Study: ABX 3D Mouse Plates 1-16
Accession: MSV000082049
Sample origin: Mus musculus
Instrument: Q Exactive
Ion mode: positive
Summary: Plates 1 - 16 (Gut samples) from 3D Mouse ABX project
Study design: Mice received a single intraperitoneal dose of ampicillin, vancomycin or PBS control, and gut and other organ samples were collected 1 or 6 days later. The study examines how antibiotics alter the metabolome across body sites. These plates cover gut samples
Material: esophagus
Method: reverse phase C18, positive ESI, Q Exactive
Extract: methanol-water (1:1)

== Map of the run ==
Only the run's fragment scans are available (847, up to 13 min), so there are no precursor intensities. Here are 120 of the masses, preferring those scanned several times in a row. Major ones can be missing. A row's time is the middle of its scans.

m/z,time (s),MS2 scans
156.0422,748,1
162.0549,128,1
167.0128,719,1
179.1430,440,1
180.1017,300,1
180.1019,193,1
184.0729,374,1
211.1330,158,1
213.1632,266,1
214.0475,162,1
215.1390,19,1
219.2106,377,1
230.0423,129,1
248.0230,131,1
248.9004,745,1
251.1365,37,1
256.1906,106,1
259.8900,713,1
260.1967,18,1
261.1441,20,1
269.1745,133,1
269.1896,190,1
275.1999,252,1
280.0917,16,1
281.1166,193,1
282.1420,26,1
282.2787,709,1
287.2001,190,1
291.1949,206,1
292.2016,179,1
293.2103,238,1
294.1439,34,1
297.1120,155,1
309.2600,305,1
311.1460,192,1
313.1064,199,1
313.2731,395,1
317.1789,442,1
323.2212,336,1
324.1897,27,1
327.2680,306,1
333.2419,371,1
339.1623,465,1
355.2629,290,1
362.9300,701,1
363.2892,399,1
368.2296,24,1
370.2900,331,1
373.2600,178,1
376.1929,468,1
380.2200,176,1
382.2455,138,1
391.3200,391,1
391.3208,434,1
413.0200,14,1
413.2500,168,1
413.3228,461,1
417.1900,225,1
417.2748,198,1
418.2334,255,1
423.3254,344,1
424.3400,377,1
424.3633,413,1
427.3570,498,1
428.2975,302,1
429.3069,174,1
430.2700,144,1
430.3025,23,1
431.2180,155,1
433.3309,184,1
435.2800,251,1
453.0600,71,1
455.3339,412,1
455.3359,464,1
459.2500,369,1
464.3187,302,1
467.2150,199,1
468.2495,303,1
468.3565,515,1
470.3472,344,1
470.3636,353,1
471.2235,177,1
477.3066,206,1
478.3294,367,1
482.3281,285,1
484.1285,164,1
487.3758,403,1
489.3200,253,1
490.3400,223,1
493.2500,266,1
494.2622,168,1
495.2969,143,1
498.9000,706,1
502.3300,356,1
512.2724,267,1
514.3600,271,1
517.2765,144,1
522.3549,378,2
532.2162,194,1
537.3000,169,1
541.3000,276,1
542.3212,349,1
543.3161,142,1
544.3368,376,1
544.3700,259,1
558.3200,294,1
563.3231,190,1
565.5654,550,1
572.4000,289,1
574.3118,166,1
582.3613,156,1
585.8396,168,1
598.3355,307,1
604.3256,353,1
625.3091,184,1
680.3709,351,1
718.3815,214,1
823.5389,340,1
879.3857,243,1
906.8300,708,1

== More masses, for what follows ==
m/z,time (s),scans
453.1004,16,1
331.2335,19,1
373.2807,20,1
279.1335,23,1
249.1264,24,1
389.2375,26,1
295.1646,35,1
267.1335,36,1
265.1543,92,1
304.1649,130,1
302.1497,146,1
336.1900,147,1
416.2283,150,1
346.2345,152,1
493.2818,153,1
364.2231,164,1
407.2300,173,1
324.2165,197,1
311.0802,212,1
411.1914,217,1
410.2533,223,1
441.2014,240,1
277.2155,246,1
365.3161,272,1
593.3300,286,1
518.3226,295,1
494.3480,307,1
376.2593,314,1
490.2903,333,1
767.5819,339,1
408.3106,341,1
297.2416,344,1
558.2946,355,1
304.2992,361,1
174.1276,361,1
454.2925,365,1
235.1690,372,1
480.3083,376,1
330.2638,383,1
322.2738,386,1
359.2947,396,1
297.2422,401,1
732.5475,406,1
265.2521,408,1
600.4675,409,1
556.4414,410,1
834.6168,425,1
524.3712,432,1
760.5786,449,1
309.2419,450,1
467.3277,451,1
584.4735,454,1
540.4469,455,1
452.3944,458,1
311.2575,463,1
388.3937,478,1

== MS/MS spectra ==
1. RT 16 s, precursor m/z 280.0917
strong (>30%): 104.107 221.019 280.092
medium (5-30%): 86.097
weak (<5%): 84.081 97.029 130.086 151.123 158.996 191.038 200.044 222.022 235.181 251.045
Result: [M+Na]+ of C8H20NO6P: Glycero-3-phosphocholine, C[N+](C)(C)CCOP(=O)([O-])OCC(O)CO. Class: Glycerophospholipids.
Fragment ions:
  280.092 C8H20NNaO6P+ (precursor)
  221.019 C5H11NaO6P+ (*CCOP(=O)([O-])OCC(O)CO)
  104.107 C5H14NO+ choline
  86.097 C5H12N+
  84.081 C5H10N+
Candidates for C8H20NO6P [M+Na]+, with the chance of each:
  Glycero-3-phosphocholine, C[N+](C)(C)CCOP(=O)([O-])OCC(O)CO, p=96%
  other, p=4%

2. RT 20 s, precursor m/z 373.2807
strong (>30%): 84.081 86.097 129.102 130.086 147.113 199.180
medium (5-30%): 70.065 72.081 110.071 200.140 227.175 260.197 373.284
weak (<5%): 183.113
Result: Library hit: isoleucylisoleucyllysine; C18H36N4O4; [M+H]+; CC(CC)C(N)C(=O)NC(C(=O)NC(CCCCN)C(=O)O)C(C)CC. Isomers are not excluded.
Fragment ions:
  373.284 C18H37N4O4+ (precursor)
  260.197 C12H26N3O3+
  227.175 C12H23N2O2+
  199.180 C11H23N2O+
  183.113 C9H15N2O2+
  147.113 C6H15N2O2+
  130.086 C6H12NO2+
  129.102 C6H13N2O+
  110.071 C5H8N3+
  86.097 C5H12N+
  84.081 C5H10N+
  72.081 C4H10N+
  70.065 C4H8N+

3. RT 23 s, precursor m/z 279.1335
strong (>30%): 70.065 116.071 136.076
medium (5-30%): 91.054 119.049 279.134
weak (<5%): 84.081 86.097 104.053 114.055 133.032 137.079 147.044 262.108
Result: [M+H]+ of tyrosyl-proline (C14H18N2O4); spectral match. NC(Cc1ccc(O)cc1)C(=O)N1CCCC1C(=O)O. Class: Organic acids and derivatives > Carboxylic acids and derivatives.
Fragment ions:
  279.134 C14H19N2O4+ (precursor)
  262.108 C14H16NO4+ (NH3 lost)
  147.044 C9H7O2+
  136.076 C8H10NO+ tyrosine immonium
  119.049 C8H7O+
  116.071 C5H10NO2+ (*N1CCCC1C(=O)O)
  114.055 C5H8NO2+ (*N1CCCC1C(=O)O)
  91.054 C7H7+ benzyl/tropylium
  86.097 C5H12N+
  84.081 C5H10N+
  70.065 C4H8N+ pyrrolinium (proline/pyrrolidine immonium)

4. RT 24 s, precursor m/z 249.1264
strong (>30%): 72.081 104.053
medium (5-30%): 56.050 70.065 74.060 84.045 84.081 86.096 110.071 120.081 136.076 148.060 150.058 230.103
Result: [M+H]+ of C10H20N2O3S; a weak lead is met-val, CSCCC(N)C(=O)NC(C(=O)O)C(C)C or something close to it.
Fragment ions:
  150.058 C5H12NO2S+ (C5H9NO lost)
  136.076 C8H10NO+
  120.081 C8H10N+
  104.053 C4H10NS+
  86.096 C5H12N+
  84.081 C5H10N+
  84.045 C4H6NO+
  74.060 C3H8NO+
  72.081 C4H10N+
  70.065 C4H8N+
  56.050 C3H6N+
Candidates for C10H20N2O3S [M+H]+, with the chance of each:
  met-val, CSCCC(N)C(=O)NC(C(=O)O)C(C)C, p=11%
  CSCCC(NC(=O)C(N)C(C)C)C(=O)O, p=5%
  other, p=84%

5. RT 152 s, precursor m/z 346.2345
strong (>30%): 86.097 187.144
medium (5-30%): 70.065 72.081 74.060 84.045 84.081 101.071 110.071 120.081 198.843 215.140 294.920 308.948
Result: [M+H]+ of C16H31N3O5; a weak lead is Thr-Ile-Leu, CCC(C)C(NC(=O)C(N)C(C)O)C(=O)NC(CC(C)C)C(=O)O or something close to it. Class: Polypeptides.
Fragment ions:
  187.144 C9H19N2O2+
  120.081 C8H10N+
  110.071 C5H8N3+
  101.071 C4H9N2O+
  86.097 C5H12N+
  84.081 C5H10N+
  84.045 C4H6NO+
  74.060 C3H8NO+
  72.081 C4H10N+
  70.065 C4H8N+
Candidates for C16H31N3O5 [M+H]+, with the chance of each:
  Thr-Ile-Leu, CCC(C)C(NC(=O)C(N)C(C)O)C(=O)NC(CC(C)C)C(=O)O, p=8%
  Thr-Ile-Ile, CCC(C)C(NC(=O)C(NC(=O)C(N)C(C)O)C(C)CC)C(=O)O, p=5%
  Thr-Leu-Leu, CC(C)CC(NC(=O)C(CC(C)C)NC(=O)C(N)C(C)O)C(=O)O, p=5%
  Thr-Leu-Ile, CCC(C)C(NC(=O)C(CC(C)C)NC(=O)C(N)C(C)O)C(=O)O, p=4%
  other, p=78%

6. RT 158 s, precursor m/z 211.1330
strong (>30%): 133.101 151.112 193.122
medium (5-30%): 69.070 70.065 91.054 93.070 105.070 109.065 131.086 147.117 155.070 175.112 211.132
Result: [M+H]+, C12H18O3, O=C(O)CC1CCC(=O)C1CC=CCC, Jasmonic acid [level 2]. Belongs to Lipids and lipid-like molecules > Fatty Acyls.
Fragment ions:
  211.132 C12H19O3+ (precursor)
  193.122 C12H17O2+ (H2O lost)
  175.112 C12H15O+ (2 H2O lost)
  155.070 C8H11O3+ (*CC1C(=O)CCC1CC(=O)O)
  151.112 C10H15O+ (*C1CCC(=O)C1CC=CCC)
  147.117 C11H15+ (CH2O2 + H2O lost)
  133.101 C10H13+ (C2H6O3 lost)
  131.086 C10H11+
  109.065 C7H9O+
  105.070 C8H9+
  93.070 C7H9+
  91.054 C7H7+
  69.070 C5H9+ (*CC=CCC)

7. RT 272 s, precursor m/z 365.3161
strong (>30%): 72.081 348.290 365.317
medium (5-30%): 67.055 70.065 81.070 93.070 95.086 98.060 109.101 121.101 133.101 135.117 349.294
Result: Tentatively the lipid FA 18:3;O amide of putrescine (C22H40N2O2, [M+H]+).
Fragment ions:
  365.317 C22H41N2O2+ (precursor)
  348.290 C22H38NO2+ (NH3 lost)
  135.117 C10H15+
  133.101 C10H13+
  121.101 C9H13+
  109.101 C8H13+
  98.060 C5H8NO+
  95.086 C7H11+
  93.070 C7H9+
  81.070 C6H9+
  72.081 C4H10N+
  70.065 C4H8N+
  67.055 C5H7+

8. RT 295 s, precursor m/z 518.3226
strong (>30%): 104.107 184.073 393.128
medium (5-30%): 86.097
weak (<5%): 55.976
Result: Level 3: LPC 18:3 | C26H48NO7P | [M+H]+.
Fragment ions:
  184.073 C5H15NO4P+
  104.107 C5H14NO+
  86.097 C5H12N+

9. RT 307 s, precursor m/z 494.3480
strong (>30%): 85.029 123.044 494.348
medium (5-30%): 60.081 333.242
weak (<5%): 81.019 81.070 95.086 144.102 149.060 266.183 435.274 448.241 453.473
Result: Fragments are those of a acylcarnitine. Mass fits CAR 21:4;O2, C28H47NO6, as [M+H]+.
Fragment ions:
  494.348 C28H48NO6+ (precursor)
  435.274 C25H39O6+ (C3H9N lost)
  333.242 C21H33O3+
  123.044 C7H7O2+
  85.029 C4H5O2+
  60.081 C3H10N+

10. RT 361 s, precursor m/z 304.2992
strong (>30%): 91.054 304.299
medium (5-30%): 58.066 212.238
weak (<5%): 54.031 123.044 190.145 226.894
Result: Benzododecinium, CCCCCCCCCCCC[N+](C)(C)Cc1ccccc1 or a close isomer (C21H38N, [M]+). Class: Benzene and substituted derivatives.
Fragment ions:
  304.299 C21H38N+ (precursor)
  212.238 C14H30N+ (C7H8 lost)
  91.054 C7H7+
  58.066 C3H8N+

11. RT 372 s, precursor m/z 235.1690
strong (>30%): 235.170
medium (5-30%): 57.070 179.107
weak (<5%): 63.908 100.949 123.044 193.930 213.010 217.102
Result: [M+H]+ of C15H22O2, probably 3,5-Ditert-butyl-4-hydroxybenzaldehyde, CC(C)(C)c1cc(C=O)cc(C(C)(C)C)c1O.
Fragment ions:
  235.170 C15H23O2+ (precursor)
  179.107 C11H15O2+ (*c1cc(C=O)cc(C(C)(C)C)c1O)
  123.044 C7H7O2+
  57.070 C4H9+ (*C(C)(C)C)
Candidates for C15H22O2 [M+H]+, with the chance of each:
  3,5-Ditert-butyl-4-hydroxybenzaldehyde, CC(C)(C)c1cc(C=O)cc(C(C)(C)C)c1O, p=87%
  3,5-Di-tert-butylsalicylaldehyde, CC(C)(C)c1cc(C=O)c(O)c(C(C)(C)C)c1, p=6%
  other, p=7%

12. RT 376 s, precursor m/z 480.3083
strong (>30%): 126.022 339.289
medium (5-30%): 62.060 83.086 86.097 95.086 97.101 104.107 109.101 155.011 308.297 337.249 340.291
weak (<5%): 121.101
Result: Fragments are those of a lysophosphatidylethanolamine. Mass fits LPE 18:1, C23H46NO7P, as [M+H]+.
Fragment ions:
  339.289 C21H39O3+
  155.011 C3H8O5P+
  121.101 C9H13+
  109.101 C8H13+
  97.101 C7H13+
  95.086 C7H11+
  83.086 C6H11+
  62.060 C2H8NO+

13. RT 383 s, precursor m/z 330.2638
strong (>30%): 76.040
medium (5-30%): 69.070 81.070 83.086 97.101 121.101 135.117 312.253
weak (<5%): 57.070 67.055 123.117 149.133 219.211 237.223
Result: Neutral formula C18H35NO4 ([M+H]+); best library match 3-hydroxyhexadecanoyl glycine, SMILES CCCCCCCCCCCCCC(O)CC(=O)NCC(=O)O. Chain isomers are possible. Belongs to Organic acids and derivatives > Carboxylic acids and derivatives.
Fragment ions:
  312.253 C18H34NO3+ (H2O lost)
  219.211 C16H27+
  149.133 C11H17+
  135.117 C10H15+
  123.117 C9H15+
  121.101 C9H13+
  97.101 C7H13+
  83.086 C6H11+
  81.070 C6H9+
  76.040 C2H6NO2+
  69.070 C5H9+
  67.055 C5H7+
  57.070 C4H9+

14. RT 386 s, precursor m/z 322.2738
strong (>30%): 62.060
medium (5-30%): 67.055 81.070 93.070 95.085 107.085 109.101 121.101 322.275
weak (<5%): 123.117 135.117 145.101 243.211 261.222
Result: Tentatively the lipid NAE 18:3 (C20H35NO2, [M+H]+).
Fragment ions:
  322.275 C20H36NO2+ (precursor)
  121.101 C9H13+
  109.101 C8H13+
  107.085 C8H11+
  95.085 C7H11+
  93.070 C7H9+
  81.070 C6H9+
  67.055 C5H7+
  62.060 C2H8NO+

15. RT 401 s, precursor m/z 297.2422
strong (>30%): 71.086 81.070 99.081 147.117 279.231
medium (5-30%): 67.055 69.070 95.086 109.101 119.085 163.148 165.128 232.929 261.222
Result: Tentatively the lipid FA 18:2;O (C18H32O3, [M+H]+).
Fragment ions:
  261.222 C18H29O+ (2 H2O lost)
  165.128 C11H17O+
  163.148 C12H19+
  147.117 C11H15+
  119.085 C9H11+
  109.101 C8H13+
  99.081 C6H11O+
  95.086 C7H11+
  81.070 C6H9+
  71.086 C5H11+
  69.070 C5H9+
  67.055 C5H7+

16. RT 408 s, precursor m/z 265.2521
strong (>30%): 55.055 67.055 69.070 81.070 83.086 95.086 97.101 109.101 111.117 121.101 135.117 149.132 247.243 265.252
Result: [M+H-H2O]+ of FA 18:1, C18H34O2; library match, given at the level the spectrum supports. Class: fatty acid.
Fragment ions:
  265.252 C18H33O+ (precursor)
  247.243 C18H31+ (H2O lost)
  149.132 C11H17+
  135.117 C10H15+
  121.101 C9H13+
  111.117 C8H15+
  109.101 C8H13+
  97.101 C7H13+
  95.086 C7H11+
  83.086 C6H11+
  81.070 C6H9+
  69.070 C5H9+
  67.055 C5H7+
  55.055 C4H7+

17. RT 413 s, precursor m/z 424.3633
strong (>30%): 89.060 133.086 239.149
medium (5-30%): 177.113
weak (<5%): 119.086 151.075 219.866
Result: [M+NH4]+ of C22H46O6; probably Laureth-5, CCCCCCCCCCCCOCCOCCOCCOCCOCCO or a near isomer. Class: Organooxygen compounds.
Fragment ions:
  239.149 C10H23O6+
  151.075 C9H11O2+
Candidates for C22H46O6 [M+NH4]+, with the chance of each:
  Laureth-5, CCCCCCCCCCCCOCCOCCOCCOCCOCCO, p=48%
  CCCCCCCCCCC(C)OCCOCCOCCOCCOCCO, p=17%
  CCCCCCCCCC(CC)OCCOCCOCCOCCOCCO, p=9%
  CCCCCCCC(CCCC)OCCOCCOCCOCCOCCO, p=4%
  other, p=22%

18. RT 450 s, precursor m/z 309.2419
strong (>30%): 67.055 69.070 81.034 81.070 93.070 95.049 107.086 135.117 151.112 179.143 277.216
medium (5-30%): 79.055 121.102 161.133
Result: Likely the lipid FA 18:3;O methyl ester (C19H32O3, [M+H]+).
Fragment ions:
  277.216 C18H29O2+ (CH4O lost)
  179.143 C12H19O+
  161.133 C12H17+
  151.112 C10H15O+
  135.117 C10H15+
  121.102 C9H13+
  107.086 C8H11+
  95.049 C6H7O+
  93.070 C7H9+
  81.070 C6H9+
  81.034 C5H5O+
  79.055 C6H7+
  69.070 C5H9+
  67.055 C5H7+

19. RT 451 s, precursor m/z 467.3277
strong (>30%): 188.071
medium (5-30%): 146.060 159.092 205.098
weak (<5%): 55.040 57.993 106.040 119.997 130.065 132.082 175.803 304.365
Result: Tentatively the lipid FA 18:2 amide of tryptophan (C29H42N2O3, [M+H]+).
Fragment ions:
  205.098 C11H13N2O2+
  188.071 C11H10NO2+
  159.092 C10H11N2+
  146.060 C9H8NO+

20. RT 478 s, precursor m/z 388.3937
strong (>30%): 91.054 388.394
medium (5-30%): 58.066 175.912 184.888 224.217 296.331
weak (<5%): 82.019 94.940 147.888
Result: N-Benzyldimethylstearyl ammonium, CCCCCCCCCCCCCCCCCC[N+](C)(C)Cc1ccccc1 or a close isomer (C27H50N, [M]+). Class: Benzene and substituted derivatives.
Fragment ions:
  388.394 C27H50N+ (precursor)
  296.331 C20H42N+ (C7H8 lost)
  91.054 C7H7+
  58.066 C3H8N+

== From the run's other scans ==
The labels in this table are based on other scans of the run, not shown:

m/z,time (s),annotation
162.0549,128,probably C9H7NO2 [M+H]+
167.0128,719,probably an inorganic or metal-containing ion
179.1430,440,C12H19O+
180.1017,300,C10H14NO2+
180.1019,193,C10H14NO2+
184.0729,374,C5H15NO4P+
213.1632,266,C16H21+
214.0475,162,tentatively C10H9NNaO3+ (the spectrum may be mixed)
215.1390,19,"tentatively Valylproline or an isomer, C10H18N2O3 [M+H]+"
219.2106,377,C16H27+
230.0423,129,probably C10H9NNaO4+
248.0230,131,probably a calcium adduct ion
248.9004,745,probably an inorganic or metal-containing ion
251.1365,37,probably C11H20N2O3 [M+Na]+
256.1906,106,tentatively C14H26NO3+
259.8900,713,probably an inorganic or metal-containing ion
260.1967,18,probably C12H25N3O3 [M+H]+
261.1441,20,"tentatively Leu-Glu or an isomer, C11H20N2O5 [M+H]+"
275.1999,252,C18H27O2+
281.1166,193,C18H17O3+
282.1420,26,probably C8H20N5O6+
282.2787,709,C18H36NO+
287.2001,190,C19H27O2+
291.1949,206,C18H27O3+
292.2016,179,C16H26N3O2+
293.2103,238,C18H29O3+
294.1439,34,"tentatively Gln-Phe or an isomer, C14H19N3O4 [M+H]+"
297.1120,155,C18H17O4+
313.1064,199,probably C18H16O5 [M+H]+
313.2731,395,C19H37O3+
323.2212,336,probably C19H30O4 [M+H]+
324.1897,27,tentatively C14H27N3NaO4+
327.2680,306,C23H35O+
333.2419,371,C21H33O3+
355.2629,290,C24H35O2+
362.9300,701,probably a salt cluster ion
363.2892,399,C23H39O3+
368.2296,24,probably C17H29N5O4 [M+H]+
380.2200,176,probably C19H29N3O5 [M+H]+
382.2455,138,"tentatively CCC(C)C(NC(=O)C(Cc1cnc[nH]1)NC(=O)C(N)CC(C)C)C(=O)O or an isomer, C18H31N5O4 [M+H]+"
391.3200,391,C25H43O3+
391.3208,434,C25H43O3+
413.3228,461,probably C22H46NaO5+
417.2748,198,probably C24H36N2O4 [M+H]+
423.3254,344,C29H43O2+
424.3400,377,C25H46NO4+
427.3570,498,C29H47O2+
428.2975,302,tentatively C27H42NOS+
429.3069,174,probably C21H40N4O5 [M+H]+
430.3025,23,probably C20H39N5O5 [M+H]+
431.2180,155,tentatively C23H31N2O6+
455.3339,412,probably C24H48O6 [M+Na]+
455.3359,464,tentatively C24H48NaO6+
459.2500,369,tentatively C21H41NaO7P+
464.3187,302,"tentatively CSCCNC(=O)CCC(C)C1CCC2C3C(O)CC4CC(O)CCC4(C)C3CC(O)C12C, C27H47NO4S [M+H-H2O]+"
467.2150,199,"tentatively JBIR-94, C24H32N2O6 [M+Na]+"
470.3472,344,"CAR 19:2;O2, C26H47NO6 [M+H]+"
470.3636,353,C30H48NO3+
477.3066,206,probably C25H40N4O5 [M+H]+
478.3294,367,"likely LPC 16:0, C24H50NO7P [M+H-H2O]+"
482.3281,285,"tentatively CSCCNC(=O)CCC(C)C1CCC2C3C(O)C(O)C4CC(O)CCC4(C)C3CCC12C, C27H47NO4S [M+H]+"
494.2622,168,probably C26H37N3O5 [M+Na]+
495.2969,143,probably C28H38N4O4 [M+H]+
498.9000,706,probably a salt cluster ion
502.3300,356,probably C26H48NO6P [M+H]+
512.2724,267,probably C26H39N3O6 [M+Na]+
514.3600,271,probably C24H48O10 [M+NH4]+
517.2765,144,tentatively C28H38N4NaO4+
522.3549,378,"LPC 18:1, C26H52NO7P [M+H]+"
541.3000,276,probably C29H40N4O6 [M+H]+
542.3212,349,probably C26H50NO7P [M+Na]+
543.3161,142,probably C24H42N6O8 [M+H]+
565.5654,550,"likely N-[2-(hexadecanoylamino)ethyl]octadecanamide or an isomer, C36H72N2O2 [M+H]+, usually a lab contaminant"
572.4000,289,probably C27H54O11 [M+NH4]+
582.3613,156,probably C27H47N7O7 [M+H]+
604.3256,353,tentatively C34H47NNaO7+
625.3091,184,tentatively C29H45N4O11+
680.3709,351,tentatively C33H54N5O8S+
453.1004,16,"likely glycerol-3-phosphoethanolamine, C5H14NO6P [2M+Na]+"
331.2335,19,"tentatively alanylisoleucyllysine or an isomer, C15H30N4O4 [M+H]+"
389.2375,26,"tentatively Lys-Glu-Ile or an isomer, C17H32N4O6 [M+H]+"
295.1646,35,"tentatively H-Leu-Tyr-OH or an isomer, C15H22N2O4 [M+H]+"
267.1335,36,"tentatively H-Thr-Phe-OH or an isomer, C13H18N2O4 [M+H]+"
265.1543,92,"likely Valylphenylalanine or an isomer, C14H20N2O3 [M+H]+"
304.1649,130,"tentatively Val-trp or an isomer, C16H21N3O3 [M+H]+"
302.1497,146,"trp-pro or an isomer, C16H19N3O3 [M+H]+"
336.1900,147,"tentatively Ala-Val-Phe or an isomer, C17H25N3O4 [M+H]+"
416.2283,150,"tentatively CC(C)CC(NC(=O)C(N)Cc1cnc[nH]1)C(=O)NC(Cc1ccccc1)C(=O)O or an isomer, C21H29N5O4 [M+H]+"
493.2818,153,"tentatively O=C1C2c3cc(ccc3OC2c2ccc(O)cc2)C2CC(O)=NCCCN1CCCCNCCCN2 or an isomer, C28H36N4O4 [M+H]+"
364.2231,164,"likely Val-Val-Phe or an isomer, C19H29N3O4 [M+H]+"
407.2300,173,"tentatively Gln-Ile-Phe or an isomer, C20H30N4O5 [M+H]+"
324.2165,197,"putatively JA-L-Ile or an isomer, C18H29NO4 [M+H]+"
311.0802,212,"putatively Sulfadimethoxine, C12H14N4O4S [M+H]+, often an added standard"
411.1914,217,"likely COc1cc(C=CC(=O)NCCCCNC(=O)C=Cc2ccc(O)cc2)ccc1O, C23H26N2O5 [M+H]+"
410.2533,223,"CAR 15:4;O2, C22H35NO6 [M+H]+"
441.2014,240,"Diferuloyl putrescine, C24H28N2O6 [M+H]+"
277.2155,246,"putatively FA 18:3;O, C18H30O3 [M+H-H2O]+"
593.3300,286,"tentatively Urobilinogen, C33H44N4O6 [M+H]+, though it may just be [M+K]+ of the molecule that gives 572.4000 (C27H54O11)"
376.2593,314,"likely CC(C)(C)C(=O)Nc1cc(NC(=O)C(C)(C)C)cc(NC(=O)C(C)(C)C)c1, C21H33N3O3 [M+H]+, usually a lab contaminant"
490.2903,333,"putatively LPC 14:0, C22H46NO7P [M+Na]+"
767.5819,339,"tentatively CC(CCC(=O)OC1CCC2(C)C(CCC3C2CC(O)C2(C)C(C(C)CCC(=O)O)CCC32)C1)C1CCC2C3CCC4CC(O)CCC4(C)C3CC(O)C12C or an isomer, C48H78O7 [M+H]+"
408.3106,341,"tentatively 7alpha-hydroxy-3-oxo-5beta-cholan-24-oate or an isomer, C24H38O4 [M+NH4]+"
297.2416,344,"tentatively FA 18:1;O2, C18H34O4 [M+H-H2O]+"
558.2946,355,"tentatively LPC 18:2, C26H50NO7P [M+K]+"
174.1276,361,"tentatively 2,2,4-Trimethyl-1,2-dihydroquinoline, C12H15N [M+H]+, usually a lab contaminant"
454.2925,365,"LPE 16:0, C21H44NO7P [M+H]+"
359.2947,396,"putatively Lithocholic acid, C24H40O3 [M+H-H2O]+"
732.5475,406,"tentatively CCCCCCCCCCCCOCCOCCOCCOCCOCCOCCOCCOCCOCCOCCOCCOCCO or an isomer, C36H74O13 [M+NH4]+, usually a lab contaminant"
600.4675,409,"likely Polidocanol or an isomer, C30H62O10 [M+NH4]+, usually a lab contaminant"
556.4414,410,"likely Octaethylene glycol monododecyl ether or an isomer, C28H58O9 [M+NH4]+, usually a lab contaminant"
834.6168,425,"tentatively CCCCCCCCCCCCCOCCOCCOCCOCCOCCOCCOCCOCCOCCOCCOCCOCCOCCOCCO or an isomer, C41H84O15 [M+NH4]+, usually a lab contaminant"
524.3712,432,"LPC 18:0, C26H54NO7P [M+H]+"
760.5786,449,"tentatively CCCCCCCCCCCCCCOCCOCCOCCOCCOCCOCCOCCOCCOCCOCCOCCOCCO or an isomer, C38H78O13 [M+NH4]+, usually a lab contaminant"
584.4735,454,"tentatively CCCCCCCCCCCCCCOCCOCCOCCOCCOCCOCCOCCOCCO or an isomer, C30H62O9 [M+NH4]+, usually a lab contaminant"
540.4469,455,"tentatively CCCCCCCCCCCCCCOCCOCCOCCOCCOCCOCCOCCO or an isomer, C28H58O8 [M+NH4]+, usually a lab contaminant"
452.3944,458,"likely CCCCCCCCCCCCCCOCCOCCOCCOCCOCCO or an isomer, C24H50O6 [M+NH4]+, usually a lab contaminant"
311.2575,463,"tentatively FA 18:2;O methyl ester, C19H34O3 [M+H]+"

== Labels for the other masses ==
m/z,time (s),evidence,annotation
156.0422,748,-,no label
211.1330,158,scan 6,"putatively Jasmonic acid, C12H18O3 [M+H]+"
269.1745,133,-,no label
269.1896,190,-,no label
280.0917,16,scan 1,"Glycero-3-phosphocholine, C8H20NO6P [M+Na]+"
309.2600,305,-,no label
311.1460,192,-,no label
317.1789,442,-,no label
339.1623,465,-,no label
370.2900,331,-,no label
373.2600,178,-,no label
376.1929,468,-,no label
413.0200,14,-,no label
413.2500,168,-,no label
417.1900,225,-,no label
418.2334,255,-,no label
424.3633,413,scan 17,"likely Laureth-5 or an isomer, C22H46O6 [M+NH4]+, usually a lab contaminant"
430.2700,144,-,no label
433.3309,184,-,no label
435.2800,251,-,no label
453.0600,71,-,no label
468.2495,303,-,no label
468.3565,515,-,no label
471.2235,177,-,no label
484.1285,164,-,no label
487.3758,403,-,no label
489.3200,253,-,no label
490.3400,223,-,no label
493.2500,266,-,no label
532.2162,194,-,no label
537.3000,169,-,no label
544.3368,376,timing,probably [M+Na]+ of the molecule that gives 522.3549 (LPC 18:1)
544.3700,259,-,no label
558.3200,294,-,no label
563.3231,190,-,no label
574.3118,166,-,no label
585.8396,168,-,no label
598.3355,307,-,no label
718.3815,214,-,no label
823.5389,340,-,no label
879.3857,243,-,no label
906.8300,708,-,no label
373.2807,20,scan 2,"putatively isoleucylisoleucyllysine or an isomer, C18H36N4O4 [M+H]+"
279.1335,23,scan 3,"putatively tyrosyl-proline, C14H18N2O4 [M+H]+"
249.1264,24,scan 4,"tentatively met-val or an isomer, C10H20N2O3S [M+H]+"
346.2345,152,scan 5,"tentatively Thr-Ile-Leu or an isomer, C16H31N3O5 [M+H]+"
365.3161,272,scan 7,"tentatively FA 18:3;O amide of putrescine, C22H40N2O2 [M+H]+"
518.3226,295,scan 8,"LPC 18:3, C26H48NO7P [M+H]+"
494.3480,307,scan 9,"CAR 21:4;O2, C28H47NO6 [M+H]+"
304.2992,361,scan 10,"Benzododecinium or an isomer, C21H38N [M]+, usually a lab contaminant"
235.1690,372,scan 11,"likely 3,5-Ditert-butyl-4-hydroxybenzaldehyde, C15H22O2 [M+H]+, usually a lab contaminant"
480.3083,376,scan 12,"LPE 18:1, C23H46NO7P [M+H]+"
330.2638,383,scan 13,"putatively 3-hydroxyhexadecanoyl glycine or an isomer, C18H35NO4 [M+H]+"
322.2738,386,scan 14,"tentatively NAE 18:3, C20H35NO2 [M+H]+"
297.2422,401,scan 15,"tentatively FA 18:2;O, C18H32O3 [M+H]+"
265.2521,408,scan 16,"putatively FA 18:1, C18H34O2 [M+H-H2O]+"
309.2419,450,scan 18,"likely FA 18:3;O methyl ester, C19H32O3 [M+H]+"
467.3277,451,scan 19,"tentatively FA 18:2 amide of tryptophan, C29H42N2O3 [M+H]+"
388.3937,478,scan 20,"N-Benzyldimethylstearyl ammonium or an isomer, C27H50N [M]+, usually a lab contaminant"

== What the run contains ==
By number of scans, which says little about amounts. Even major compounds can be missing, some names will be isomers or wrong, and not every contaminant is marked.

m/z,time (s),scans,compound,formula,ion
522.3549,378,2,LPC 18:1,C26H52NO7P,[M+H]+
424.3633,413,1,"likely Laureth-5 or an isomer, usually a lab contaminant",C22H46O6,[M+NH4]+
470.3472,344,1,CAR 19:2;O2,C26H47NO6,[M+H]+
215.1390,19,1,tentatively Valylproline or an isomer,C10H18N2O3,[M+H]+
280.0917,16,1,Glycero-3-phosphocholine,C8H20NO6P,[M+Na]+
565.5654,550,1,"likely N-[2-(hexadecanoylamino)ethyl]octadecanamide or an isomer, usually a lab contaminant",C36H72N2O2,[M+H]+
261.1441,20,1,tentatively Leu-Glu or an isomer,C11H20N2O5,[M+H]+
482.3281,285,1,tentatively CSCCNC(=O)CCC(C)C1CCC2C3C(O)C(O)C4CC(O)CCC4(C)C3CCC12C,C27H47NO4S,[M+H]+
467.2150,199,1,tentatively JBIR-94,C24H32N2O6,[M+Na]+
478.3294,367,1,likely LPC 16:0,C24H50NO7P,[M+H-H2O]+
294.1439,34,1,tentatively Gln-Phe or an isomer,C14H19N3O4,[M+H]+
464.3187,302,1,tentatively CSCCNC(=O)CCC(C)C1CCC2C3C(O)CC4CC(O)CCC4(C)C3CC(O)C12C,C27H47NO4S,[M+H-H2O]+
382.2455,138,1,tentatively CCC(C)C(NC(=O)C(Cc1cnc[nH]1)NC(=O)C(N)CC(C)C)C(=O)O or an isomer,C18H31N5O4,[M+H]+
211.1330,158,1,putatively Jasmonic acid,C12H18O3,[M+H]+
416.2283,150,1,tentatively CC(C)CC(NC(=O)C(N)Cc1cnc[nH]1)C(=O)NC(Cc1ccccc1)C(=O)O or an isomer,C21H29N5O4,[M+H]+
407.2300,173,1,tentatively Gln-Ile-Phe or an isomer,C20H30N4O5,[M+H]+
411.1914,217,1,likely COc1cc(C=CC(=O)NCCCCNC(=O)C=Cc2ccc(O)cc2)ccc1O,C23H26N2O5,[M+H]+
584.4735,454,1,"tentatively CCCCCCCCCCCCCCOCCOCCOCCOCCOCCOCCOCCOCCO or an isomer, usually a lab contaminant",C30H62O9,[M+NH4]+
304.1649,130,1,tentatively Val-trp or an isomer,C16H21N3O3,[M+H]+
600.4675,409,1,"likely Polidocanol or an isomer, usually a lab contaminant",C30H62O10,[M+NH4]+
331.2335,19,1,tentatively alanylisoleucyllysine or an isomer,C15H30N4O4,[M+H]+
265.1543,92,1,likely Valylphenylalanine or an isomer,C14H20N2O3,[M+H]+
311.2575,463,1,tentatively FA 18:2;O methyl ester,C19H34O3,[M+H]+
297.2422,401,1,tentatively FA 18:2;O,C18H32O3,[M+H]+
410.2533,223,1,CAR 15:4;O2,C22H35NO6,[M+H]+
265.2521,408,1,putatively FA 18:1,C18H34O2,[M+H-H2O]+
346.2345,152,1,tentatively Thr-Ile-Leu or an isomer,C16H31N3O5,[M+H]+
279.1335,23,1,putatively tyrosyl-proline,C14H18N2O4,[M+H]+
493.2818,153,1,tentatively O=C1C2c3cc(ccc3OC2c2ccc(O)cc2)C2CC(O)=NCCCN1CCCCNCCCN2 or an isomer,C28H36N4O4,[M+H]+
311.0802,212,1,"putatively Sulfadimethoxine, often an added standard",C12H14N4O4S,[M+H]+
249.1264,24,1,tentatively met-val or an isomer,C10H20N2O3S,[M+H]+
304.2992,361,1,"Benzododecinium or an isomer, usually a lab contaminant",C21H38N,[M]+
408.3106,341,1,tentatively 7alpha-hydroxy-3-oxo-5beta-cholan-24-oate or an isomer,C24H38O4,[M+NH4]+
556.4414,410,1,"likely Octaethylene glycol monododecyl ether or an isomer, usually a lab contaminant",C28H58O9,[M+NH4]+
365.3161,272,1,tentatively FA 18:3;O amide of putrescine,C22H40N2O2,[M+H]+
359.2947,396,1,putatively Lithocholic acid,C24H40O3,[M+H-H2O]+
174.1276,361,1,"tentatively 2,2,4-Trimethyl-1,2-dihydroquinoline, usually a lab contaminant",C12H15N,[M+H]+
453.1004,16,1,likely glycerol-3-phosphoethanolamine,C5H14NO6P,[2M+Na]+
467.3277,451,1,tentatively FA 18:2 amide of tryptophan,C29H42N2O3,[M+H]+
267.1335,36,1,tentatively H-Thr-Phe-OH or an isomer,C13H18N2O4,[M+H]+
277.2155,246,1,putatively FA 18:3;O,C18H30O3,[M+H-H2O]+
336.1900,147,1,tentatively Ala-Val-Phe or an isomer,C17H25N3O4,[M+H]+
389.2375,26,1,tentatively Lys-Glu-Ile or an isomer,C17H32N4O6,[M+H]+
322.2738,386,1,tentatively NAE 18:3,C20H35NO2,[M+H]+
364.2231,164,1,likely Val-Val-Phe or an isomer,C19H29N3O4,[M+H]+
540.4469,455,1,"tentatively CCCCCCCCCCCCCCOCCOCCOCCOCCOCCOCCOCCO or an isomer, usually a lab contaminant",C28H58O8,[M+NH4]+
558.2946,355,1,tentatively LPC 18:2,C26H50NO7P,[M+K]+
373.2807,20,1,putatively isoleucylisoleucyllysine or an isomer,C18H36N4O4,[M+H]+
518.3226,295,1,LPC 18:3,C26H48NO7P,[M+H]+
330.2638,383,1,putatively 3-hydroxyhexadecanoyl glycine or an isomer,C18H35NO4,[M+H]+
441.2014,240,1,Diferuloyl putrescine,C24H28N2O6,[M+H]+
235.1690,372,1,"likely 3,5-Ditert-butyl-4-hydroxybenzaldehyde, usually a lab contaminant",C15H22O2,[M+H]+
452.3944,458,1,"likely CCCCCCCCCCCCCCOCCOCCOCCOCCOCCO or an isomer, usually a lab contaminant",C24H50O6,[M+NH4]+
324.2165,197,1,putatively JA-L-Ile or an isomer,C18H29NO4,[M+H]+
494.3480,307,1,CAR 21:4;O2,C28H47NO6,[M+H]+
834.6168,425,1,"tentatively CCCCCCCCCCCCCOCCOCCOCCOCCOCCOCCOCCOCCOCCOCCOCCOCCOCCOCCO or an isomer, usually a lab contaminant",C41H84O15,[M+NH4]+
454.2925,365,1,LPE 16:0,C21H44NO7P,[M+H]+
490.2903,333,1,putatively LPC 14:0,C22H46NO7P,[M+Na]+
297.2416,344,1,tentatively FA 18:1;O2,C18H34O4,[M+H-H2O]+
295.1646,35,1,tentatively H-Leu-Tyr-OH or an isomer,C15H22N2O4,[M+H]+
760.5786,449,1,"tentatively CCCCCCCCCCCCCCOCCOCCOCCOCCOCCOCCOCCOCCOCCOCCOCCOCCO or an isomer, usually a lab contaminant",C38H78O13,[M+NH4]+
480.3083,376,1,LPE 18:1,C23H46NO7P,[M+H]+
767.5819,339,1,tentatively CC(CCC(=O)OC1CCC2(C)C(CCC3C2CC(O)C2(C)C(C(C)CCC(=O)O)CCC32)C1)C1CCC2C3CCC4CC(O)CCC4(C)C3CC(O)C12C or an isomer,C48H78O7,[M+H]+
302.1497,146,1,trp-pro or an isomer,C16H19N3O3,[M+H]+
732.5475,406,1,"tentatively CCCCCCCCCCCCOCCOCCOCCOCCOCCOCCOCCOCCOCCOCCOCCOCCO or an isomer, usually a lab contaminant",C36H74O13,[M+NH4]+
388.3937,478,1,"N-Benzyldimethylstearyl ammonium or an isomer, usually a lab contaminant",C27H50N,[M]+
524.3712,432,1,LPC 18:0,C26H54NO7P,[M+H]+
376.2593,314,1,"likely CC(C)(C)C(=O)Nc1cc(NC(=O)C(C)(C)C)cc(NC(=O)C(C)(C)C)c1, usually a lab contaminant",C21H33N3O3,[M+H]+
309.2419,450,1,likely FA 18:3;O methyl ester,C19H32O3,[M+H]+